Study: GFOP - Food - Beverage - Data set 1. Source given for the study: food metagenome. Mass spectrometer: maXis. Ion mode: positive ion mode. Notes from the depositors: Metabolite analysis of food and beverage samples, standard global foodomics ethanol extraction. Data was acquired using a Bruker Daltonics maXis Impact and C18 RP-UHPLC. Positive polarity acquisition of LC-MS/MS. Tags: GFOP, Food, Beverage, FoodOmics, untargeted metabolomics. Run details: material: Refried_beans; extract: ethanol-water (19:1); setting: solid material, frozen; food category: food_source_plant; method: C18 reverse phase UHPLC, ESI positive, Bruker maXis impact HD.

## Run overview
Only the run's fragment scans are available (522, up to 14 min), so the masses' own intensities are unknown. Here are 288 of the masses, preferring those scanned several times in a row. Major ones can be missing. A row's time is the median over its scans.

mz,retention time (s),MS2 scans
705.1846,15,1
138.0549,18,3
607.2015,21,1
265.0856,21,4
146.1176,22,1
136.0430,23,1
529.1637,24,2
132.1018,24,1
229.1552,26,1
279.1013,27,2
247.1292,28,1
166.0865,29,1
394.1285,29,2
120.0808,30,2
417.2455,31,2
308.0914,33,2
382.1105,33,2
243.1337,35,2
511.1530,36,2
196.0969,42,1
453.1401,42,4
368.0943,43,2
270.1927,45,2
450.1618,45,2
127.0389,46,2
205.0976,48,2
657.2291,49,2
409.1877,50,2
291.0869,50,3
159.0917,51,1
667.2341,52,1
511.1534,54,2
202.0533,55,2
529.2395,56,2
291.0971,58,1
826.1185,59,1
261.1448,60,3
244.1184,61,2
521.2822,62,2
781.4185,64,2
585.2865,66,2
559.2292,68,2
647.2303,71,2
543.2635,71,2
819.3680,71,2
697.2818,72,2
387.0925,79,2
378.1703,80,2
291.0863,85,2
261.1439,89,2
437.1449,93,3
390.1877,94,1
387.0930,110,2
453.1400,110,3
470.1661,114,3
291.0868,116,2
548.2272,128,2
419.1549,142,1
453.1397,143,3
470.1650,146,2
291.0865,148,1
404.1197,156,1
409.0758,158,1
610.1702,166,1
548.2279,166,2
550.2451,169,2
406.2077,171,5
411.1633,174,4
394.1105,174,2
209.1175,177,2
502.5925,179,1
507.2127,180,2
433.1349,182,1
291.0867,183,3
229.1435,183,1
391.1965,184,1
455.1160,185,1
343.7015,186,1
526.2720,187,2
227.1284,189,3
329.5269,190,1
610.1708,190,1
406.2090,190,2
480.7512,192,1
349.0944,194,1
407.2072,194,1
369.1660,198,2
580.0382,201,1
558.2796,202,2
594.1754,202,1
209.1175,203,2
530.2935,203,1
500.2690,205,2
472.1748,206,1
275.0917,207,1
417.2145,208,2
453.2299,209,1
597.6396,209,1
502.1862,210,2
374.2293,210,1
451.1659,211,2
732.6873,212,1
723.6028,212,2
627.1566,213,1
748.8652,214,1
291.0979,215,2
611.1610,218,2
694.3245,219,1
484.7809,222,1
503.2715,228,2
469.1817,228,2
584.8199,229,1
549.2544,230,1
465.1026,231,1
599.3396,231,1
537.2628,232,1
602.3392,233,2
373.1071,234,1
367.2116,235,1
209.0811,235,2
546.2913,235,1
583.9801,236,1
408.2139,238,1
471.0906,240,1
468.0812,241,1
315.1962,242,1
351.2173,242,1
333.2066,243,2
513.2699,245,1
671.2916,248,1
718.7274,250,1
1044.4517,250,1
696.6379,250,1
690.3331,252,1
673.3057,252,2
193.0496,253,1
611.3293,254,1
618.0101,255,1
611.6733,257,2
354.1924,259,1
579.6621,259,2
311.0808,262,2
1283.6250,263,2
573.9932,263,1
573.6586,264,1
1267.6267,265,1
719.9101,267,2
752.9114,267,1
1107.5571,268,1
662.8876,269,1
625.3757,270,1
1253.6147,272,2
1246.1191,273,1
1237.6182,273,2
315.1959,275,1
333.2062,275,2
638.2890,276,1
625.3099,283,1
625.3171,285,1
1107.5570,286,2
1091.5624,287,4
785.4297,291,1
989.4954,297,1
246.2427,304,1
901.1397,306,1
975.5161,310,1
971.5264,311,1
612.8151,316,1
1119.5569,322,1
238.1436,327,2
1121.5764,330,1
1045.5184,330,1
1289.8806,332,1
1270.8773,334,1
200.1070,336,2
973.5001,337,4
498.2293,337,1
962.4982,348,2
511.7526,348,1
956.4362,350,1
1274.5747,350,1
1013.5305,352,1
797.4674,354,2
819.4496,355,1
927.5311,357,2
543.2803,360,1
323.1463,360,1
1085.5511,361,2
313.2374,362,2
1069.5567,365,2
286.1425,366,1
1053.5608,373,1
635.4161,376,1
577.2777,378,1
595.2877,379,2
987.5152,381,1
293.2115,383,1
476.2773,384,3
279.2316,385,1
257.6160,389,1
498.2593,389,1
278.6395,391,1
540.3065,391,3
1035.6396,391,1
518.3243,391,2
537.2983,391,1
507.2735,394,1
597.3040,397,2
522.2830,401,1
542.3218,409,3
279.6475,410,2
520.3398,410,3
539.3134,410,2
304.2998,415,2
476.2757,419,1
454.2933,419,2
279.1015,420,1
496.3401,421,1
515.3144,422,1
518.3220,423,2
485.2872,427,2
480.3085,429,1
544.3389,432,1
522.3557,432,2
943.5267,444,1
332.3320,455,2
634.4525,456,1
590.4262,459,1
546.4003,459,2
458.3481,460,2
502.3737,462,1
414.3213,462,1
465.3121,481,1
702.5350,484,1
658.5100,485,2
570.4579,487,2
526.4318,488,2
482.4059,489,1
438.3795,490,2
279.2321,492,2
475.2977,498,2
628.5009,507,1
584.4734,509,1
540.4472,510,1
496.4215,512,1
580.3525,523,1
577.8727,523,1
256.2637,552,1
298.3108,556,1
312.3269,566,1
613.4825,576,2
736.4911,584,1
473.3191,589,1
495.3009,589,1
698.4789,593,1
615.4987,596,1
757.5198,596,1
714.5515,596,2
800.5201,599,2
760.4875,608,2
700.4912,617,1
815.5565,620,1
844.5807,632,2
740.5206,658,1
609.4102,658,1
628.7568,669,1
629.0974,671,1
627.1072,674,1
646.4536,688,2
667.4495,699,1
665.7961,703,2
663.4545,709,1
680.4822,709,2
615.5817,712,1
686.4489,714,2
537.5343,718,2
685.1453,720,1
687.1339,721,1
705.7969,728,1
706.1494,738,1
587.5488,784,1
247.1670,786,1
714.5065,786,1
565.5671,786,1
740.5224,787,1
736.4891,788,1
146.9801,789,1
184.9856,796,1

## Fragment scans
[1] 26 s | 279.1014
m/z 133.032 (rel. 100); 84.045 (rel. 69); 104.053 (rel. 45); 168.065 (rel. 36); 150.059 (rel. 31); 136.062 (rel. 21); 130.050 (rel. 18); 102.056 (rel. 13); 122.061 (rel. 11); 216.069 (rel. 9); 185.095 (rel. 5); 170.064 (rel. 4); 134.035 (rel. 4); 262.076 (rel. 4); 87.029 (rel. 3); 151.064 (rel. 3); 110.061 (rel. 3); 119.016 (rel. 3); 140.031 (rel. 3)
Peaks explained: 133.032 C5H9O2S+, 104.053 C4H10NS+, 84.045 C4H6NO+. Level 3: C10H18N2O5S | [M+H]+ | gamma-Glutamylmethionine or isomer | CSCCC(N=C(O)CCC(N)C(=O)O)C(=O)O

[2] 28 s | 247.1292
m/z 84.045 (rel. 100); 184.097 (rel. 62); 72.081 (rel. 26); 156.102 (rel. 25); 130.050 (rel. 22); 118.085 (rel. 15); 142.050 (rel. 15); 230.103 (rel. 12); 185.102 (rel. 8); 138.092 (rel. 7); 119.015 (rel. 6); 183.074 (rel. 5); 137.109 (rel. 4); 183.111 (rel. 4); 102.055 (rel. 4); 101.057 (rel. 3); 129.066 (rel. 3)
Mass differences fit NH3 to 230.103. Fragments: 184.097 C9H14NO3+, 84.045 C4H6NO+. [M+H]+ of C10H18N2O5; best candidate, uncertain: gamma-glutamylvaline, CC(C)C(NC(=O)CCC(N)C(=O)O)C(=O)O. Confidence 0.55. Likely class: Carboxylic acids and derivatives.
Ranked candidates for C10H18N2O5 [M+H]+: gamma-glutamylvaline, CC(C)C(NC(=O)CCC(N)C(=O)O)C(=O)O, p=55%; 2-amino-5-[[(1S)-1-carboxybutyl]amino]-5-oxopentanoic acid, CCCC(NC(=O)CCC(N)C(=O)O)C(=O)O, p=4%; H-glu-val-oh, CC(C)C(NC(=O)C(N)CCC(=O)O)C(=O)O, p=3%; not listed, p=38%

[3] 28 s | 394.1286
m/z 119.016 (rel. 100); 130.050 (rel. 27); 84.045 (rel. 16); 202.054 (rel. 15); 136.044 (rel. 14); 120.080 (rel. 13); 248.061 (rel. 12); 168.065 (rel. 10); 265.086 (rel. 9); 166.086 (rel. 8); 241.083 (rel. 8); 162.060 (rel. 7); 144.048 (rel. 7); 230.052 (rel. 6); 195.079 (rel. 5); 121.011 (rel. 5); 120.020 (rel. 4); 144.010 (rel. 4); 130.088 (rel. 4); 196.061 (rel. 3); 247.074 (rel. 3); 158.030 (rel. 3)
Assigned product ions: 168.065 C8H10NO3+, 136.044 C4H10NO2S+, 130.050 C5H8NO3+, 120.080 C8H10N+, 119.016 C4H7O2S+, 84.045 C4H6NO+. Likely CSCC(NC(=O)CCC(NC(=O)CCC(N)C(=O)O)C(=O)O)C(=O)O (C14H23N3O8S, [M+H]+). Confidence 0.74. Likely class: Carboxylic acids and derivatives.
Ranked candidates for C14H23N3O8S [M+H]+: CSCC(NC(=O)CCC(NC(=O)CCC(N)C(=O)O)C(=O)O)C(=O)O, p=74%; not listed, p=26%

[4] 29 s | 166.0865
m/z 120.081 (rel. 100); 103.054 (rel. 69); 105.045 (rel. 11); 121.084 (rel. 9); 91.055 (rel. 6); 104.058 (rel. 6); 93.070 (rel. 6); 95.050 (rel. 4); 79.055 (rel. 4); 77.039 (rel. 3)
[M+H]+, C9H11NO2, NC(Cc1ccccc1)C(=O)O, Phenylalanine [level 2]

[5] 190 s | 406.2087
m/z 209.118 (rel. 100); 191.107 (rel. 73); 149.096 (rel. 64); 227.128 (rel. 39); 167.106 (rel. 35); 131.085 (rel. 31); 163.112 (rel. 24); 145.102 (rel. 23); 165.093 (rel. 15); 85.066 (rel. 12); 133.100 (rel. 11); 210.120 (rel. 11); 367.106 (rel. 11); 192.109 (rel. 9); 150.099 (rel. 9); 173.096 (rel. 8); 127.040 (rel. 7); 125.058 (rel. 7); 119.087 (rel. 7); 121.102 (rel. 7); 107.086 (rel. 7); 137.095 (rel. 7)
Fragment formulas: 209.118 C12H17O3+, 191.107 C12H15O2+, 149.096 C10H13O+. Level 3: C18H28O9 | [M+NH4]+ | 12:4+3O fatty acyl hexoside or isomer | O=C(O)CC1CCC(=O)C1CC=CCCOC1OC(CO)C(O)C(O)C1O. (Lipids and lipid-like molecules > Fatty Acyls)

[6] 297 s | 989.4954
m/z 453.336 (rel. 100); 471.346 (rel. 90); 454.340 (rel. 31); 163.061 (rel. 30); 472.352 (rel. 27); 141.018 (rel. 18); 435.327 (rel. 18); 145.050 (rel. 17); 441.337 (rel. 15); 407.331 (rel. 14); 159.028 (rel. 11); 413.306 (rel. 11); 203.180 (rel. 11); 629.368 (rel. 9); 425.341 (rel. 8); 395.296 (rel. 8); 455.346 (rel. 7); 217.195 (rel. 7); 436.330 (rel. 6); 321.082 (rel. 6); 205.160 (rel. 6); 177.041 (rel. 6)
Fragments: 471.346 C30H47O4+, 453.336 C30H45O3+, 163.061 C6H11O5+, 141.018 C6H5O4+. Tentatively CC1(C)CCC2(C(=O)OC3OC(CO)C(O)C(O)C3O)CCC3(C)C(=CCC4C5(C)CC(O)C(OC6OC(C(=O)O)C(O)C(O)C6OC6OC(CO)C(O)C(O)C6O)C(C)(CO)C5CCC43C)C2C1 or a related isomer (C48H76O21, [M+H]+). Confidence 0.52.

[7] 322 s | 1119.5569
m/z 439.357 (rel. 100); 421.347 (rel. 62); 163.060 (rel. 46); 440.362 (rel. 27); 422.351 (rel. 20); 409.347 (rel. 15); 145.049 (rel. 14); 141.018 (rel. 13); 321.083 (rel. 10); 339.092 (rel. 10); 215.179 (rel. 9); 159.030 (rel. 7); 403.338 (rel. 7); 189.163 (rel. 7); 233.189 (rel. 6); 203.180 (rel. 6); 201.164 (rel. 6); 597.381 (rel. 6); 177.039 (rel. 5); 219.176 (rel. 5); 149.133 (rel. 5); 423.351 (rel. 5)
Peaks explained: 439.357 C30H47O2+, 421.347 C30H45O+, 163.060 C6H11O5+. Tentatively CC1(C)CCC2(C(=O)OC3OC(CO)C(O)C(O)C3O)CCC3(C)C(=CCC4C5(C)CCC(OC6OC(C(=O)O)C(O)C(O)C6OC6OC(CO)C(OC7OC(CO)C(O)C(O)C7O)C(O)C6O)C(C)(C)C5CCC43C)C2C1 or a related isomer (C54H86O24, [M+H]+). Confidence 0.52.

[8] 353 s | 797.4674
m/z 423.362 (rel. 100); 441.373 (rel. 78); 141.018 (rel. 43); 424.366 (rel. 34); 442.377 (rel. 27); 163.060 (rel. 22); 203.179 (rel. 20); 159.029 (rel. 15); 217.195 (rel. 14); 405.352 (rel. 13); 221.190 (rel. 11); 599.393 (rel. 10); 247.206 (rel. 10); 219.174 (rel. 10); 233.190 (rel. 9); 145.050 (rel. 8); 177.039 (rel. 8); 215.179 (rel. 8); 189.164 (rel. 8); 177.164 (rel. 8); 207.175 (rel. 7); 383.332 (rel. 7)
Fragment formulas: 441.373 C30H49O2+, 423.362 C30H47O+, 163.060 C6H11O5+, 141.018 C6H5O4+. Tentatively Soyasaponin III, CC1(C)CC(O)C2(C)CCC3(C)C(=CCC4C5(C)CCC(OC6OC(C(=O)O)C(O)C(O)C6OC6OC(CO)C(O)C(O)C6O)C(C)(CO)C5CCC43C)C2C1 or a related isomer (C42H68O14, [M+H]+). Confidence 0.69. Likely class: Prenol lipids.

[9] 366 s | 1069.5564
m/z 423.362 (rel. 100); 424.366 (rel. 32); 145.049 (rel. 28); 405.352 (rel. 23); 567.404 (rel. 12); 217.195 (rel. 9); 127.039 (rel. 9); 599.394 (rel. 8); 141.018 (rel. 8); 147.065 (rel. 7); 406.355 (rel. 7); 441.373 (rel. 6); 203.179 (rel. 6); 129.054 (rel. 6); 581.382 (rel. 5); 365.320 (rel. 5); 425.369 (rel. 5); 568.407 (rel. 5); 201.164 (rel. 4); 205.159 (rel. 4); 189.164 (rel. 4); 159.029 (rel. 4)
Fragments: 423.362 C30H47O+, 405.352 C30H45+, 217.195 C16H25+, 145.049 C6H9O4+. Likely Soyasaponin bg, CC1=C(O)C(=O)CC(OC2CC(C)(C)CC3C4=CCC5C6(C)CCC(OC7OC(C(=O)O)C(O)C(O)C7OC7OC(CO)C(O)C(O)C7OC7OC(C)C(O)C(O)C7O)C(C)(CO)C6CCC5(C)C4(C)CCC23C)O1 or a close isomer (C54H84O21, [M+H]+). Confidence 0.72.

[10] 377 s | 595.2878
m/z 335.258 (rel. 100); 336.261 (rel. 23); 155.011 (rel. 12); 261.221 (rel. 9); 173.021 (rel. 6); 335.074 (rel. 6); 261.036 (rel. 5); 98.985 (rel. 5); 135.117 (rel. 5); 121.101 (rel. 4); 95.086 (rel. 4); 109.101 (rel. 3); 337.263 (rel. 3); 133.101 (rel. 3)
Fragments: 335.258 C21H35O3+, 261.221 C18H29O+, 173.021 C3H10O6P+, 155.011 C3H8O5P+. Probably LPI 18:3, C27H47O12P, as [M+H]+. Confidence 0.78.

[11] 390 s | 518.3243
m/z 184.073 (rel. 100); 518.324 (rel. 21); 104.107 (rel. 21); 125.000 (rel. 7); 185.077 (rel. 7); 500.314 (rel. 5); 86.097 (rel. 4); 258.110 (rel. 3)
Fragments: 500.314 C26H47NO6P+, 184.073 C5H15NO4P+, 125.000 C2H6O4P+, 104.107 C5H14NO+. [M+H]+ of LPC 18:3, C26H48NO7P (rule-based lipid annotation).

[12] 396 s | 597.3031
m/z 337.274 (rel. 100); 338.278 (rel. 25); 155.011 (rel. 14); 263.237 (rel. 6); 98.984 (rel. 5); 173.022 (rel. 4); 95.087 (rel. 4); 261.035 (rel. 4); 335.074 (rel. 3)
Peaks explained: 337.274 C21H37O3+, 263.237 C18H31O+, 155.011 C3H8O5P+. A weak lead: LPI 18:2, C27H49O12P, [M+H]+. Confidence 0.67.

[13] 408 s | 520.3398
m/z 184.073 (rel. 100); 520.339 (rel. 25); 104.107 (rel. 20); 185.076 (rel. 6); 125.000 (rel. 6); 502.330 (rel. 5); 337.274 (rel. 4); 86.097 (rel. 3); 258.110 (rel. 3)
Assigned ions: 502.330 C26H49NO6P+, 184.073 C5H15NO4P+, 125.000 C2H6O4P+, 104.107 C5H14NO+. lysophosphatidylcholine; LPC 18:2; C26H50NO7P; [M+H]+.

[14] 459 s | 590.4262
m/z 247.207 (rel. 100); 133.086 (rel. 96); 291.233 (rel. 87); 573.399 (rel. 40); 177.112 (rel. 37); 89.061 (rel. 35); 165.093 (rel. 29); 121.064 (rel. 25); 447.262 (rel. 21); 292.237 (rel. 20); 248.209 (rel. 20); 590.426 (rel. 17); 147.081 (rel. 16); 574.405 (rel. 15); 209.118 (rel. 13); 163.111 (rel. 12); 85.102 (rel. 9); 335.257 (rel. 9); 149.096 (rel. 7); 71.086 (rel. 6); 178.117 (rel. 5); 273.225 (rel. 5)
Mass differences fit NH3 to 573.399. Assigned product ions: 291.233 C19H31O2+, 247.207 C17H27O+. Tentatively CCCCCCCCCc1ccc(OCCOCCOCCOCCOCCOCCOCCOCCO)cc1 or a related isomer (C31H56O9, [M+NH4]+). Confidence 0.52. Likely class: Benzene and substituted derivatives.
Ranked candidates for C31H56O9 [M+NH4]+: CCCCCCC(C)(C)c1ccc(OCCOCCOCCOCCOCCOCCOCCOCCO)cc1, p=19%; CCCCCCCCCc1ccc(OCCOCCOCCOCCOCCOCCOCCOCCO)cc1, p=19%; not listed, p=62%

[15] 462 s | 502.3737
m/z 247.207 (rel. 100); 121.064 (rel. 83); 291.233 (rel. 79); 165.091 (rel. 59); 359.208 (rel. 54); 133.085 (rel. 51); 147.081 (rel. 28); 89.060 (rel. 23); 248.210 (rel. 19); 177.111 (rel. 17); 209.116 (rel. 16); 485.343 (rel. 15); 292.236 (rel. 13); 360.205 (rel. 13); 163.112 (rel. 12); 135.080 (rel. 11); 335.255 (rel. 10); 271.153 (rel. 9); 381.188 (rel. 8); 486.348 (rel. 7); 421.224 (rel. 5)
Assigned ions: 247.207 C17H27O+, 165.091 C10H13O2+, 121.064 C8H9O+. Tentatively CCCCCCCCCc1ccc(OCCOCCOCCOCCOCCOCCO)cc1 or a related isomer (C27H48O7, [M+NH4]+). Confidence 0.51. Likely class: Benzene and substituted derivatives.
Ranked candidates for C27H48O7 [M+NH4]+: CCCCCCCCCc1ccc(OCCOCCOCCOCCOCCOCCO)cc1, p=37%; CCCCCCC(C)(C)c1ccc(OCCOCCOCCOCCOCCOCCO)cc1, p=29%; CCC(C)CCC(CC)c1ccc(OCCOCCOCCOCCOCCOCCO)cc1, p=4%; not listed, p=30%

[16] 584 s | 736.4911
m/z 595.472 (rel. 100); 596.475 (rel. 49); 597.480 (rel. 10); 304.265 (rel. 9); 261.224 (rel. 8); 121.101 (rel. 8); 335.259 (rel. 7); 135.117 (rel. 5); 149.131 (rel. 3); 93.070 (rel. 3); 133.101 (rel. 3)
Fragments: 335.259 C21H35O3+, 135.117 C10H15+, 121.101 C9H13+. Level 3: PE 36:6 | C41H70NO8P | [M+H]+.

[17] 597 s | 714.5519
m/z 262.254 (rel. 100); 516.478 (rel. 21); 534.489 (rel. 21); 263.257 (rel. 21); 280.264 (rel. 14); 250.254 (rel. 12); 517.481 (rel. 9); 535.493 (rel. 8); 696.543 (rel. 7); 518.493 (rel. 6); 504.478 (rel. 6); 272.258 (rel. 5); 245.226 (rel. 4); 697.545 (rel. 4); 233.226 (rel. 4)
Mass differences fit C6H12O6 to 534.489. Fragments: 696.543 C40H74NO8+, 534.489 C34H64NO3+, 516.478 C34H62NO2+, 280.264 C18H34NO+, 262.254 C18H32N+, 250.254 C17H32N+. A weak lead: HexCer 34:2;O3, C40H75NO9, [M+H]+. Confidence 0.53.

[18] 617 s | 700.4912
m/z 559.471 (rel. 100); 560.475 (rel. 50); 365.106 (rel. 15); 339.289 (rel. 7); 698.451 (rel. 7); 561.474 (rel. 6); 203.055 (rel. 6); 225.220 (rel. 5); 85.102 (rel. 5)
Fragment formulas: 559.471 C36H63O4+, 339.289 C21H39O3+. Level 3: PE 33:3 | C38H70NO8P | [M+H]+.

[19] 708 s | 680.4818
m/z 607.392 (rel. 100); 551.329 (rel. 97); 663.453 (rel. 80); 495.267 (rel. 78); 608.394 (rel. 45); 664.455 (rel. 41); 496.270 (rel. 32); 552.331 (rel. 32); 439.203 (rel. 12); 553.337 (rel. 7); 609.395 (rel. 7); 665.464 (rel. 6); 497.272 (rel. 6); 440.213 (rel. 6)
Mass differences fit NH3 to 663.453. Assigned product ions: 607.392 C38H56O4P+, 551.329 C34H48O4P+. Likely Tris(2,4-di-tert-butylphenyl)phosphate, CC(C)(C)c1ccc(OP(=O)(Oc2ccc(C(C)(C)C)cc2C(C)(C)C)Oc2ccc(C(C)(C)C)cc2C(C)(C)C)c(C(C)(C)C)c1 (C42H63O4P, [M+NH4]+). Confidence 0.80.
Ranked candidates for C42H63O4P [M+NH4]+: Tris(2,4-di-tert-butylphenyl)phosphate, CC(C)(C)c1ccc(OP(=O)(Oc2ccc(C(C)(C)C)cc2C(C)(C)C)Oc2ccc(C(C)(C)C)cc2C(C)(C)C)c(C(C)(C)C)c1, p=80%; not listed, p=20%

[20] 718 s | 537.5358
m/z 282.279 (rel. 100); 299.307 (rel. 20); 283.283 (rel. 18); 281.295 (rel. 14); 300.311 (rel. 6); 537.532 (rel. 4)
Fragments: 299.307 C18H39N2O+, 282.279 C18H36NO+. Tentatively N-[2-(hexadecanoylamino)ethyl]hexadecanamide, CCCCCCCCCCCCCCCC(=O)NCCNC(=O)CCCCCCCCCCCCCCC or a related isomer (C34H68N2O2, [M+H]+). Confidence 0.68. Likely class: Fatty Acyls.

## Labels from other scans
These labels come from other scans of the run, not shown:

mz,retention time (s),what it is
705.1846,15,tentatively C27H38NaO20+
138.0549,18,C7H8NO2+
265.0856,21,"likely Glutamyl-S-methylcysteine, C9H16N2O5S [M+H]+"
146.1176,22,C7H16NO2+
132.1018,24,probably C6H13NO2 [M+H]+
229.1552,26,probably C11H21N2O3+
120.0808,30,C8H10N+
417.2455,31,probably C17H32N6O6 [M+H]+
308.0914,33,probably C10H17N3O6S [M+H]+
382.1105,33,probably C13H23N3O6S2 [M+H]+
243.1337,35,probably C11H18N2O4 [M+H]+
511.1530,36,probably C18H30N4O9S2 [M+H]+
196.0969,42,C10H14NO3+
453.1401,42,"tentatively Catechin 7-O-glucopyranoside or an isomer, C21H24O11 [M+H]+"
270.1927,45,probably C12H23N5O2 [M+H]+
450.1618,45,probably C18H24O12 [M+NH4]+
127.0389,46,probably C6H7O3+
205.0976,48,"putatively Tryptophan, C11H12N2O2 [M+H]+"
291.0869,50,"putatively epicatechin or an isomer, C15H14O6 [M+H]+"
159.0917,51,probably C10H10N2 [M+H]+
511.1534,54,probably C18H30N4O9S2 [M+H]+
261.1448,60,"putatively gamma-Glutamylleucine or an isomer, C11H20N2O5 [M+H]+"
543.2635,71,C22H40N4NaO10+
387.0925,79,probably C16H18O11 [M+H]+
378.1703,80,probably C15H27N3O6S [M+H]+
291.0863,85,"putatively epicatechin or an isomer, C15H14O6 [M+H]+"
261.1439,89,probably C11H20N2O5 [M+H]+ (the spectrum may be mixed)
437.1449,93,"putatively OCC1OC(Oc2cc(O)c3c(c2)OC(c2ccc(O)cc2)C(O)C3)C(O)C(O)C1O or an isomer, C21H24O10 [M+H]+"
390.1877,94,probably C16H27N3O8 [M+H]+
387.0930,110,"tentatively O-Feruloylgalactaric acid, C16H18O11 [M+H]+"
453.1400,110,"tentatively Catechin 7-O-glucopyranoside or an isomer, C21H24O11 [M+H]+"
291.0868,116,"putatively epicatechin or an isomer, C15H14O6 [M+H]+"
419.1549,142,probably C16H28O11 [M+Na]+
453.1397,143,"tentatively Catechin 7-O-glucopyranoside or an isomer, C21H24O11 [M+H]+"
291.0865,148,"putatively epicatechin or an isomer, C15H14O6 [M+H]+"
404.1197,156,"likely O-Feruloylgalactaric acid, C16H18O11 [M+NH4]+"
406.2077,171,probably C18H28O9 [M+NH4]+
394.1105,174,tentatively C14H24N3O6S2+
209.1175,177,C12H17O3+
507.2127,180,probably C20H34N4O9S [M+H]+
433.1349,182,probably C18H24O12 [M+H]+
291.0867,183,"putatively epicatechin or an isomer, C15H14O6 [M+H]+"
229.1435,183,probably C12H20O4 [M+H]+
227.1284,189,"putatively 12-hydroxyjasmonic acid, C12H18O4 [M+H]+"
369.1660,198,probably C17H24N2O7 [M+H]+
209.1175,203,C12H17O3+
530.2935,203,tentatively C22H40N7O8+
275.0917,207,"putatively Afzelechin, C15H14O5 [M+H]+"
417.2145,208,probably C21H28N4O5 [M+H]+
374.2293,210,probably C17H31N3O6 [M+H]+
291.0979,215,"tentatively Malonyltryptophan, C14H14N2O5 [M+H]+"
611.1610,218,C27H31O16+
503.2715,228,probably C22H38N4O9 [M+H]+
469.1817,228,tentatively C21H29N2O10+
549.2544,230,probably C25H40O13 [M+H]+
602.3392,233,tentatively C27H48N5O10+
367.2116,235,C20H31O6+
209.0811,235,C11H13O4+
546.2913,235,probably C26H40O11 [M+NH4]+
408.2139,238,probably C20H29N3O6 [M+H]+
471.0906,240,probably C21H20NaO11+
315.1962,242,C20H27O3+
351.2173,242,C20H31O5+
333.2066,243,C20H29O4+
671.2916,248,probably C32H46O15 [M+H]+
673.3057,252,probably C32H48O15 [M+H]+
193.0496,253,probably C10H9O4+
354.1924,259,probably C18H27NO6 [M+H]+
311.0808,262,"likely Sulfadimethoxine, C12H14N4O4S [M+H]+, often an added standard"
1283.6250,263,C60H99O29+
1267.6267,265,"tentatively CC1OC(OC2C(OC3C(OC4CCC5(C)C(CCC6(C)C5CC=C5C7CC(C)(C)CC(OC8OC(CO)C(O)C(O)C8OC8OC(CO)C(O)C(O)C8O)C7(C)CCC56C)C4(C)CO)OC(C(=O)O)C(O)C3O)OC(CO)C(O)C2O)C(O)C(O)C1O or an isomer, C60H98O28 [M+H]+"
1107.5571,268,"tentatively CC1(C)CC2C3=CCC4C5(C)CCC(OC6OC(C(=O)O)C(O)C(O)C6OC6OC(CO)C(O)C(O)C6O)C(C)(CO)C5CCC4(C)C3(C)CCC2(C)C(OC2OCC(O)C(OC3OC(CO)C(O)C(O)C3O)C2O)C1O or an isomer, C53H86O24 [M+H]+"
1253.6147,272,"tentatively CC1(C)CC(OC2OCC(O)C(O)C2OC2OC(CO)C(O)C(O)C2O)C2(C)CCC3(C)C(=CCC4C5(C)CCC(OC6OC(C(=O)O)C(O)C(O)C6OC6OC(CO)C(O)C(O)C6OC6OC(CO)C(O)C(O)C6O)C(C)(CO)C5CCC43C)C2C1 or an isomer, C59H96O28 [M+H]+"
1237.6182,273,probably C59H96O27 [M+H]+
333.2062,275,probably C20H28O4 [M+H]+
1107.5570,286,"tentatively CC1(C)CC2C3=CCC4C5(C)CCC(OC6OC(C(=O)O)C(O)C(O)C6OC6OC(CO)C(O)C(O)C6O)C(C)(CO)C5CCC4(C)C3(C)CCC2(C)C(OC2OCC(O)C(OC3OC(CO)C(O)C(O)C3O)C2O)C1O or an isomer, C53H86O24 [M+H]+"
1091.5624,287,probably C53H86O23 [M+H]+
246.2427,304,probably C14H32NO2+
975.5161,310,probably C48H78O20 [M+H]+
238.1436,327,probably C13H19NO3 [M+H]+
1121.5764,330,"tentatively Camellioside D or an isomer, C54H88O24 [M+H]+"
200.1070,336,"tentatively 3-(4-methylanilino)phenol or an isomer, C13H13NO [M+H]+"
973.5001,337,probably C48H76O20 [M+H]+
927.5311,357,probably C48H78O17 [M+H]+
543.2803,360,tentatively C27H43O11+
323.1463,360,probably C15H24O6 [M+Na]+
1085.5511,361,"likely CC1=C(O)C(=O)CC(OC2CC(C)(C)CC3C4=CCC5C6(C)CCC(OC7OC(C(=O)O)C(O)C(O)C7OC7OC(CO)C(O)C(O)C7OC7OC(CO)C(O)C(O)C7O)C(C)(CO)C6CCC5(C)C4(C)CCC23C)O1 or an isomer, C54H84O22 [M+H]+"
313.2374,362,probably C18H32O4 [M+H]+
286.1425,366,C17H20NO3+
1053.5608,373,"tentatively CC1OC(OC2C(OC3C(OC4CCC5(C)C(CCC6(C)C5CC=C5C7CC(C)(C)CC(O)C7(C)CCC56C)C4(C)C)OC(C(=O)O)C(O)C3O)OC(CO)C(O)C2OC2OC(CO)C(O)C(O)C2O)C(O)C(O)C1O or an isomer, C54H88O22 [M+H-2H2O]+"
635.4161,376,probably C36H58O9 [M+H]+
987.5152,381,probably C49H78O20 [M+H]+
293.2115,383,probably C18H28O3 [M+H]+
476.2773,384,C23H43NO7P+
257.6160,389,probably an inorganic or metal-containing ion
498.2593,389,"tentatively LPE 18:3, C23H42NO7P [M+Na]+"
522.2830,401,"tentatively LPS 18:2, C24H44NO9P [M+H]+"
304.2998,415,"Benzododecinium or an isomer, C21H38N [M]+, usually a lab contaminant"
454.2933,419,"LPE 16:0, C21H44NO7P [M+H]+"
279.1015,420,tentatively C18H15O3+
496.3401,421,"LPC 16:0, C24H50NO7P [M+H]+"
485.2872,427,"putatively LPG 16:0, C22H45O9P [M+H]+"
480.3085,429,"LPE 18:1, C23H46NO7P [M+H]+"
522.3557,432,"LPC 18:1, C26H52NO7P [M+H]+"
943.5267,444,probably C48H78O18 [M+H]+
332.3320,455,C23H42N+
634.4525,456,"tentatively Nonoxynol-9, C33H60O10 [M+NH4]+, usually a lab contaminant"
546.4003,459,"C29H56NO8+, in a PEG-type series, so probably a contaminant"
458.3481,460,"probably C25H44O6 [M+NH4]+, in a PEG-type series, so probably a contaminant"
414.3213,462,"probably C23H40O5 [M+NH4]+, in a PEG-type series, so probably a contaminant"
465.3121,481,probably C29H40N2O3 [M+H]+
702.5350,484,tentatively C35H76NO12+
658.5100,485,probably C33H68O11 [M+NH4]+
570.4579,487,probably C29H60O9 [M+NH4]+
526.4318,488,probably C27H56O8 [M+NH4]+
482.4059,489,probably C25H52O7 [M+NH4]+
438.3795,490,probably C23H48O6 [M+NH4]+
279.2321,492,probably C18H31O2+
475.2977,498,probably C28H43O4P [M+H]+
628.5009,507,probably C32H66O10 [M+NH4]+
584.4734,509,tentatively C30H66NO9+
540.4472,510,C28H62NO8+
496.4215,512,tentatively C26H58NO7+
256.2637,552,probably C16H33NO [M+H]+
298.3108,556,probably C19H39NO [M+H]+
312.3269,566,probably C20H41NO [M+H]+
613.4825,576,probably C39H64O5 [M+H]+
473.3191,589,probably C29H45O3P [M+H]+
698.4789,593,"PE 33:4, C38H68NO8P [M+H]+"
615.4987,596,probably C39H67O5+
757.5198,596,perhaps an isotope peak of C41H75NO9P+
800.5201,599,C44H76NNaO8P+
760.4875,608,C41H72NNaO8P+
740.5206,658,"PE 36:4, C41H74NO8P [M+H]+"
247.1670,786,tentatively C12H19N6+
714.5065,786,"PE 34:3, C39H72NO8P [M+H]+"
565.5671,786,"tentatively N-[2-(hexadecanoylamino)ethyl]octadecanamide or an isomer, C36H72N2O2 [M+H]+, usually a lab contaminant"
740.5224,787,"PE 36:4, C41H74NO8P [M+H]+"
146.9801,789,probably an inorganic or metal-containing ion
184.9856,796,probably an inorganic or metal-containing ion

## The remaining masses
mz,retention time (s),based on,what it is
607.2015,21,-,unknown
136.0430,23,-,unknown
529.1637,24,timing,probably [2M+H]+ of the molecule that gives 265.0856 (likely Glutamyl-S-methylcysteine)
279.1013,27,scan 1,"tentatively gamma-Glutamylmethionine or an isomer, C10H18N2O5S [M+H]+"
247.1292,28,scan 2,"tentatively gamma-glutamylvaline, C10H18N2O5 [M+H]+"
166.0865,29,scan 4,"putatively Phenylalanine, C9H11NO2 [M+H]+"
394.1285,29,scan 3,"likely CSCC(NC(=O)CCC(NC(=O)CCC(N)C(=O)O)C(=O)O)C(=O)O, C14H23N3O8S [M+H]+"
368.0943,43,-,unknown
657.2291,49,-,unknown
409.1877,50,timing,probably [2M+H]+ of the molecule that gives 205.0976 (putatively Tryptophan)
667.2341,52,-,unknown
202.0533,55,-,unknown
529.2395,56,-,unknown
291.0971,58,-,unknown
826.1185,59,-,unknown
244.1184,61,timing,probably [M+H-NH3]+ of the molecule that gives 261.1448 (putatively gamma-Glutamylleucine or an isomer)
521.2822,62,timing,probably [2M+H]+ of the molecule that gives 261.1448 (putatively gamma-Glutamylleucine or an isomer)
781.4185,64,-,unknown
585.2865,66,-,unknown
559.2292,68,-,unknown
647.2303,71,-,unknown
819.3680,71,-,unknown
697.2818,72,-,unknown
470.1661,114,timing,probably [M+NH4]+ of the molecule that gives 453.1400 (tentatively Catechin 7-O-glucopyranoside or an isomer)
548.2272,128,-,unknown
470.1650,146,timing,probably [M+NH4]+ of the molecule that gives 453.1397 (tentatively Catechin 7-O-glucopyranoside or an isomer)
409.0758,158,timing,probably [M+Na]+ of the molecule that gives 404.1197 (likely O-Feruloylgalactaric acid)
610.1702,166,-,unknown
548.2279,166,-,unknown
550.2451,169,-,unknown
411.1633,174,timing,probably [M+Na]+ of the molecule that gives 406.2077 (C18H28O9)
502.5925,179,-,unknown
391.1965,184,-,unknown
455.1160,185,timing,probably [M+Na]+ of the molecule that gives 433.1349 (C18H24O12)
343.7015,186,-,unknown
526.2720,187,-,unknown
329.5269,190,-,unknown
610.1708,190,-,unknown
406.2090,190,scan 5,"tentatively 12:4+3O fatty acyl hexoside or an isomer, C18H28O9 [M+NH4]+"
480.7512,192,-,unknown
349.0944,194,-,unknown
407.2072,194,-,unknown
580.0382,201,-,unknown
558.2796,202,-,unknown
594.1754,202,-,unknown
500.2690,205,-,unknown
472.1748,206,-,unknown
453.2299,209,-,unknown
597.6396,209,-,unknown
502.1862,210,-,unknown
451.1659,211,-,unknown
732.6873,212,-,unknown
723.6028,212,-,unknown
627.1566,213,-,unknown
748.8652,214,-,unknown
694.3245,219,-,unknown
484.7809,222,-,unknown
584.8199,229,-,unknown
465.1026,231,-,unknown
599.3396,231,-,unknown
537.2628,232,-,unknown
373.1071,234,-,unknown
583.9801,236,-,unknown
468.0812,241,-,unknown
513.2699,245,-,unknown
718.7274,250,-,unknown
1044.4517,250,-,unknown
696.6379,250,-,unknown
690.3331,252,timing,probably [M+NH4]+ of the molecule that gives 673.3057 (C32H48O15)
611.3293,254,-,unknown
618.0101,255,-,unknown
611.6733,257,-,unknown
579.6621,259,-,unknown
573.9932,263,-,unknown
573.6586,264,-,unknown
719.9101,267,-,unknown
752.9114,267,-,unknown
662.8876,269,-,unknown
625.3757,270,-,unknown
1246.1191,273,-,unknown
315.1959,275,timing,probably [M+H-H2O]+ of the molecule that gives 333.2062 (C20H28O4)
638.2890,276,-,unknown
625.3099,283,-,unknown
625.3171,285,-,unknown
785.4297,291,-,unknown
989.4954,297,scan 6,"tentatively CC1(C)CCC2(C(=O)OC3OC(CO)C(O)C(O)C3O)CCC3(C)C(=CCC4C5(C)CC(O)C(OC6OC(C(=O)O)C(O)C(O)C6OC6OC(CO)C(O)C(O)C6O)C(C)(CO)C5CCC43C)C2C1 or an isomer, C48H76O21 [M+H]+"
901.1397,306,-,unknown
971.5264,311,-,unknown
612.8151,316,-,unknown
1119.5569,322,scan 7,"tentatively CC1(C)CCC2(C(=O)OC3OC(CO)C(O)C(O)C3O)CCC3(C)C(=CCC4C5(C)CCC(OC6OC(C(=O)O)C(O)C(O)C6OC6OC(CO)C(OC7OC(CO)C(O)C(O)C7O)C(O)C6O)C(C)(C)C5CCC43C)C2C1 or an isomer, C54H86O24 [M+H]+"
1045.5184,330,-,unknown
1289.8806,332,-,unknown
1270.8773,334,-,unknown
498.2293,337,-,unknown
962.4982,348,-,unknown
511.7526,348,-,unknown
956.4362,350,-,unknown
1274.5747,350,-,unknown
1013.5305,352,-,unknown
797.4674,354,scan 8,"tentatively Soyasaponin III or an isomer, C42H68O14 [M+H]+"
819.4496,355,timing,probably [M+Na]+ of the molecule that gives 797.4674 (tentatively Soyasaponin III or an isomer)
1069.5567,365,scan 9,"likely Soyasaponin bg or an isomer, C54H84O21 [M+H]+"
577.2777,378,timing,probably [M+H-H2O]+ of the molecule that gives 595.2877 (likely LPI 18:3)
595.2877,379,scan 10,"likely LPI 18:3, C27H47O12P [M+H]+"
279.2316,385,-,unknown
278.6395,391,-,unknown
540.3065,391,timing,probably [M+Na]+ of the molecule that gives 518.3243 (LPC 18:3)
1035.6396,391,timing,probably [2M+H]+ of the molecule that gives 518.3243 (LPC 18:3)
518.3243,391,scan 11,"LPC 18:3, C26H48NO7P [M+H]+"
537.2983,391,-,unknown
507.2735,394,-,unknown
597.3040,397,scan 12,"tentatively LPI 18:2, C27H49O12P [M+H]+"
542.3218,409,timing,probably [M+Na]+ of the molecule that gives 520.3398 (LPC 18:2)
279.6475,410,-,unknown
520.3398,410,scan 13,"LPC 18:2, C26H50NO7P [M+H]+"
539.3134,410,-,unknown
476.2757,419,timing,probably [M+Na]+ of the molecule that gives 454.2933 (LPE 16:0)
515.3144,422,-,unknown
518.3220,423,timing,probably [M+Na]+ of the molecule that gives 496.3401 (LPC 16:0)
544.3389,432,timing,probably [M+Na]+ of the molecule that gives 522.3557 (LPC 18:1)
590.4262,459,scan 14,"tentatively CCCCCCCCCc1ccc(OCCOCCOCCOCCOCCOCCOCCOCCO)cc1 or an isomer, C31H56O9 [M+NH4]+, usually a lab contaminant"
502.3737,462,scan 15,"tentatively CCCCCCCCCc1ccc(OCCOCCOCCOCCOCCOCCO)cc1 or an isomer, C27H48O7 [M+NH4]+, usually a lab contaminant"
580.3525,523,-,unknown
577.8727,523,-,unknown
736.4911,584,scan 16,"PE 36:6, C41H70NO8P [M+H]+"
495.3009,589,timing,probably [M+Na]+ of the molecule that gives 473.3191 (C29H45O3P)
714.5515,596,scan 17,"tentatively HexCer 34:2;O3, C40H75NO9 [M+H]+"
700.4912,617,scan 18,"PE 33:3, C38H70NO8P [M+H]+"
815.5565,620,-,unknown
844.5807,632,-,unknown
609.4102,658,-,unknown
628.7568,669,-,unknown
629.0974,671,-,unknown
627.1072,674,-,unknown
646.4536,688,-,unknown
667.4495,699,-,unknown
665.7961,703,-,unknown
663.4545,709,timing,"probably [M+H]+ of the molecule that gives 680.4822 (likely Tris(2,4-di-tert-butylphenyl)phosphate), usually a lab contaminant"
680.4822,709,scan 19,"likely Tris(2,4-di-tert-butylphenyl)phosphate, C42H63O4P [M+NH4]+, usually a lab contaminant"
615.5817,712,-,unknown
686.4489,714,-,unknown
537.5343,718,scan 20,"tentatively N-[2-(hexadecanoylamino)ethyl]hexadecanamide or an isomer, C34H68N2O2 [M+H]+, usually a lab contaminant"
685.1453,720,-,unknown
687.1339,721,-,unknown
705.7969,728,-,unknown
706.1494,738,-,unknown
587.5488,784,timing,"probably [M+Na]+ of the molecule that gives 565.5671 (tentatively N-[2-(hexadecanoylamino)ethyl]octadecanamide or an isomer), usually a lab contaminant"
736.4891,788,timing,probably [M+Na]+ of the molecule that gives 714.5065 (PE 34:3)

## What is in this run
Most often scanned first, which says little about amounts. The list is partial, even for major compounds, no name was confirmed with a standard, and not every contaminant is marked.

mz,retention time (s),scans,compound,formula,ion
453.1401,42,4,tentatively Catechin 7-O-glucopyranoside or an isomer,C21H24O11,[M+H]+
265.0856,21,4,likely Glutamyl-S-methylcysteine,C9H16N2O5S,[M+H]+
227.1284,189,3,putatively 12-hydroxyjasmonic acid,C12H18O4,[M+H]+
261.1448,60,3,putatively gamma-Glutamylleucine or an isomer,C11H20N2O5,[M+H]+
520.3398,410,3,LPC 18:2,C26H50NO7P,[M+H]+
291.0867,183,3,putatively epicatechin or an isomer,C15H14O6,[M+H]+
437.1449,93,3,putatively OCC1OC(Oc2cc(O)c3c(c2)OC(c2ccc(O)cc2)C(O)C3)C(O)C(O)C1O or an isomer,C21H24O10,[M+H]+
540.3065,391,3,LPC 18:3,C26H48NO7P,probably [M+Na]+
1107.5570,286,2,tentatively CC1(C)CC2C3=CCC4C5(C)CCC(OC6OC(C(=O)O)C(O)C(O)C6OC6OC(CO)C(O)C(O)C6O)C(C)(CO)C5CCC4(C)C3(C)CCC2(C)C(OC2OCC(O)C(OC3OC(CO)C(O)C(O)C3O)C2O)C1O or an isomer,C53H86O24,[M+H]+
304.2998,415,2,"Benzododecinium or an isomer, usually a lab contaminant",C21H38N,[M]+
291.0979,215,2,tentatively Malonyltryptophan,C14H14N2O5,[M+H]+
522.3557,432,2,LPC 18:1,C26H52NO7P,[M+H]+
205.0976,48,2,putatively Tryptophan,C11H12N2O2,[M+H]+
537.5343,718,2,"tentatively N-[2-(hexadecanoylamino)ethyl]hexadecanamide or an isomer, usually a lab contaminant",C34H68N2O2,[M+H]+
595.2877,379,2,likely LPI 18:3,C27H47O12P,[M+H]+
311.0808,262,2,"likely Sulfadimethoxine, often an added standard",C12H14N4O4S,[M+H]+
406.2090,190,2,tentatively 12:4+3O fatty acyl hexoside or an isomer,C18H28O9,[M+NH4]+
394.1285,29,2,likely CSCC(NC(=O)CCC(NC(=O)CCC(N)C(=O)O)C(=O)O)C(=O)O,C14H23N3O8S,[M+H]+
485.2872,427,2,putatively LPG 16:0,C22H45O9P,[M+H]+
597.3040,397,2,tentatively LPI 18:2,C27H49O12P,[M+H]+
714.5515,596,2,tentatively HexCer 34:2;O3,C40H75NO9,[M+H]+
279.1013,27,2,tentatively gamma-Glutamylmethionine or an isomer,C10H18N2O5S,[M+H]+
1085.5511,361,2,likely CC1=C(O)C(=O)CC(OC2CC(C)(C)CC3C4=CCC5C6(C)CCC(OC7OC(C(=O)O)C(O)C(O)C7OC7OC(CO)C(O)C(O)C7OC7OC(CO)C(O)C(O)C7O)C(C)(CO)C6CCC5(C)C4(C)CCC23C)O1 or an isomer,C54H84O22,[M+H]+
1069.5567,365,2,likely Soyasaponin bg or an isomer,C54H84O21,[M+H]+
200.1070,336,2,tentatively 3-(4-methylanilino)phenol or an isomer,C13H13NO,[M+H]+
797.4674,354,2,tentatively Soyasaponin III or an isomer,C42H68O14,[M+H]+
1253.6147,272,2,tentatively CC1(C)CC(OC2OCC(O)C(O)C2OC2OC(CO)C(O)C(O)C2O)C2(C)CCC3(C)C(=CCC4C5(C)CCC(OC6OC(C(=O)O)C(O)C(O)C6OC6OC(CO)C(O)C(O)C6OC6OC(CO)C(O)C(O)C6O)C(C)(CO)C5CCC43C)C2C1 or an isomer,C59H96O28,[M+H]+
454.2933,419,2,LPE 16:0,C21H44NO7P,[M+H]+
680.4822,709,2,"likely Tris(2,4-di-tert-butylphenyl)phosphate, usually a lab contaminant",C42H63O4P,[M+NH4]+
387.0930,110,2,tentatively O-Feruloylgalactaric acid,C16H18O11,[M+H]+
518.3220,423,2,LPC 16:0,C24H50NO7P,probably [M+Na]+
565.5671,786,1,"tentatively N-[2-(hexadecanoylamino)ethyl]octadecanamide or an isomer, usually a lab contaminant",C36H72N2O2,[M+H]+
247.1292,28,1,tentatively gamma-glutamylvaline,C10H18N2O5,[M+H]+
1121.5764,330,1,tentatively Camellioside D or an isomer,C54H88O24,[M+H]+
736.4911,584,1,PE 36:6,C41H70NO8P,[M+H]+
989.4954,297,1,tentatively CC1(C)CCC2(C(=O)OC3OC(CO)C(O)C(O)C3O)CCC3(C)C(=CCC4C5(C)CC(O)C(OC6OC(C(=O)O)C(O)C(O)C6OC6OC(CO)C(O)C(O)C6O)C(C)(CO)C5CCC43C)C2C1 or an isomer,C48H76O21,[M+H]+
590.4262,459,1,"tentatively CCCCCCCCCc1ccc(OCCOCCOCCOCCOCCOCCOCCOCCO)cc1 or an isomer, usually a lab contaminant",C31H56O9,[M+NH4]+
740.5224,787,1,PE 36:4,C41H74NO8P,[M+H]+
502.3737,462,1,"tentatively CCCCCCCCCc1ccc(OCCOCCOCCOCCOCCOCCO)cc1 or an isomer, usually a lab contaminant",C27H48O7,[M+NH4]+
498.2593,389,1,tentatively LPE 18:3,C23H42NO7P,[M+Na]+
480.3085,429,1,LPE 18:1,C23H46NO7P,[M+H]+
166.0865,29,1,putatively Phenylalanine,C9H11NO2,[M+H]+
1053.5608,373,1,tentatively CC1OC(OC2C(OC3C(OC4CCC5(C)C(CCC6(C)C5CC=C5C7CC(C)(C)CC(O)C7(C)CCC56C)C4(C)C)OC(C(=O)O)C(O)C3O)OC(CO)C(O)C2OC2OC(CO)C(O)C(O)C2O)C(O)C(O)C1O or an isomer,C54H88O22,[M+H-2H2O]+
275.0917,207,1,putatively Afzelechin,C15H14O5,[M+H]+
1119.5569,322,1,tentatively CC1(C)CCC2(C(=O)OC3OC(CO)C(O)C(O)C3O)CCC3(C)C(=CCC4C5(C)CCC(OC6OC(C(=O)O)C(O)C(O)C6OC6OC(CO)C(OC7OC(CO)C(O)C(O)C7O)C(O)C6O)C(C)(C)C5CCC43C)C2C1 or an isomer,C54H86O24,[M+H]+
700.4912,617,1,PE 33:3,C38H70NO8P,[M+H]+
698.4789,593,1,PE 33:4,C38H68NO8P,[M+H]+
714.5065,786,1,PE 34:3,C39H72NO8P,[M+H]+
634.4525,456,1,"tentatively Nonoxynol-9, usually a lab contaminant",C33H60O10,[M+NH4]+
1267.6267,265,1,tentatively CC1OC(OC2C(OC3C(OC4CCC5(C)C(CCC6(C)C5CC=C5C7CC(C)(C)CC(OC8OC(CO)C(O)C(O)C8OC8OC(CO)C(O)C(O)C8O)C7(C)CCC56C)C4(C)CO)OC(C(=O)O)C(O)C3O)OC(CO)C(O)C2O)C(O)C(O)C1O or an isomer,C60H98O28,[M+H]+
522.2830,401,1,tentatively LPS 18:2,C24H44NO9P,[M+H]+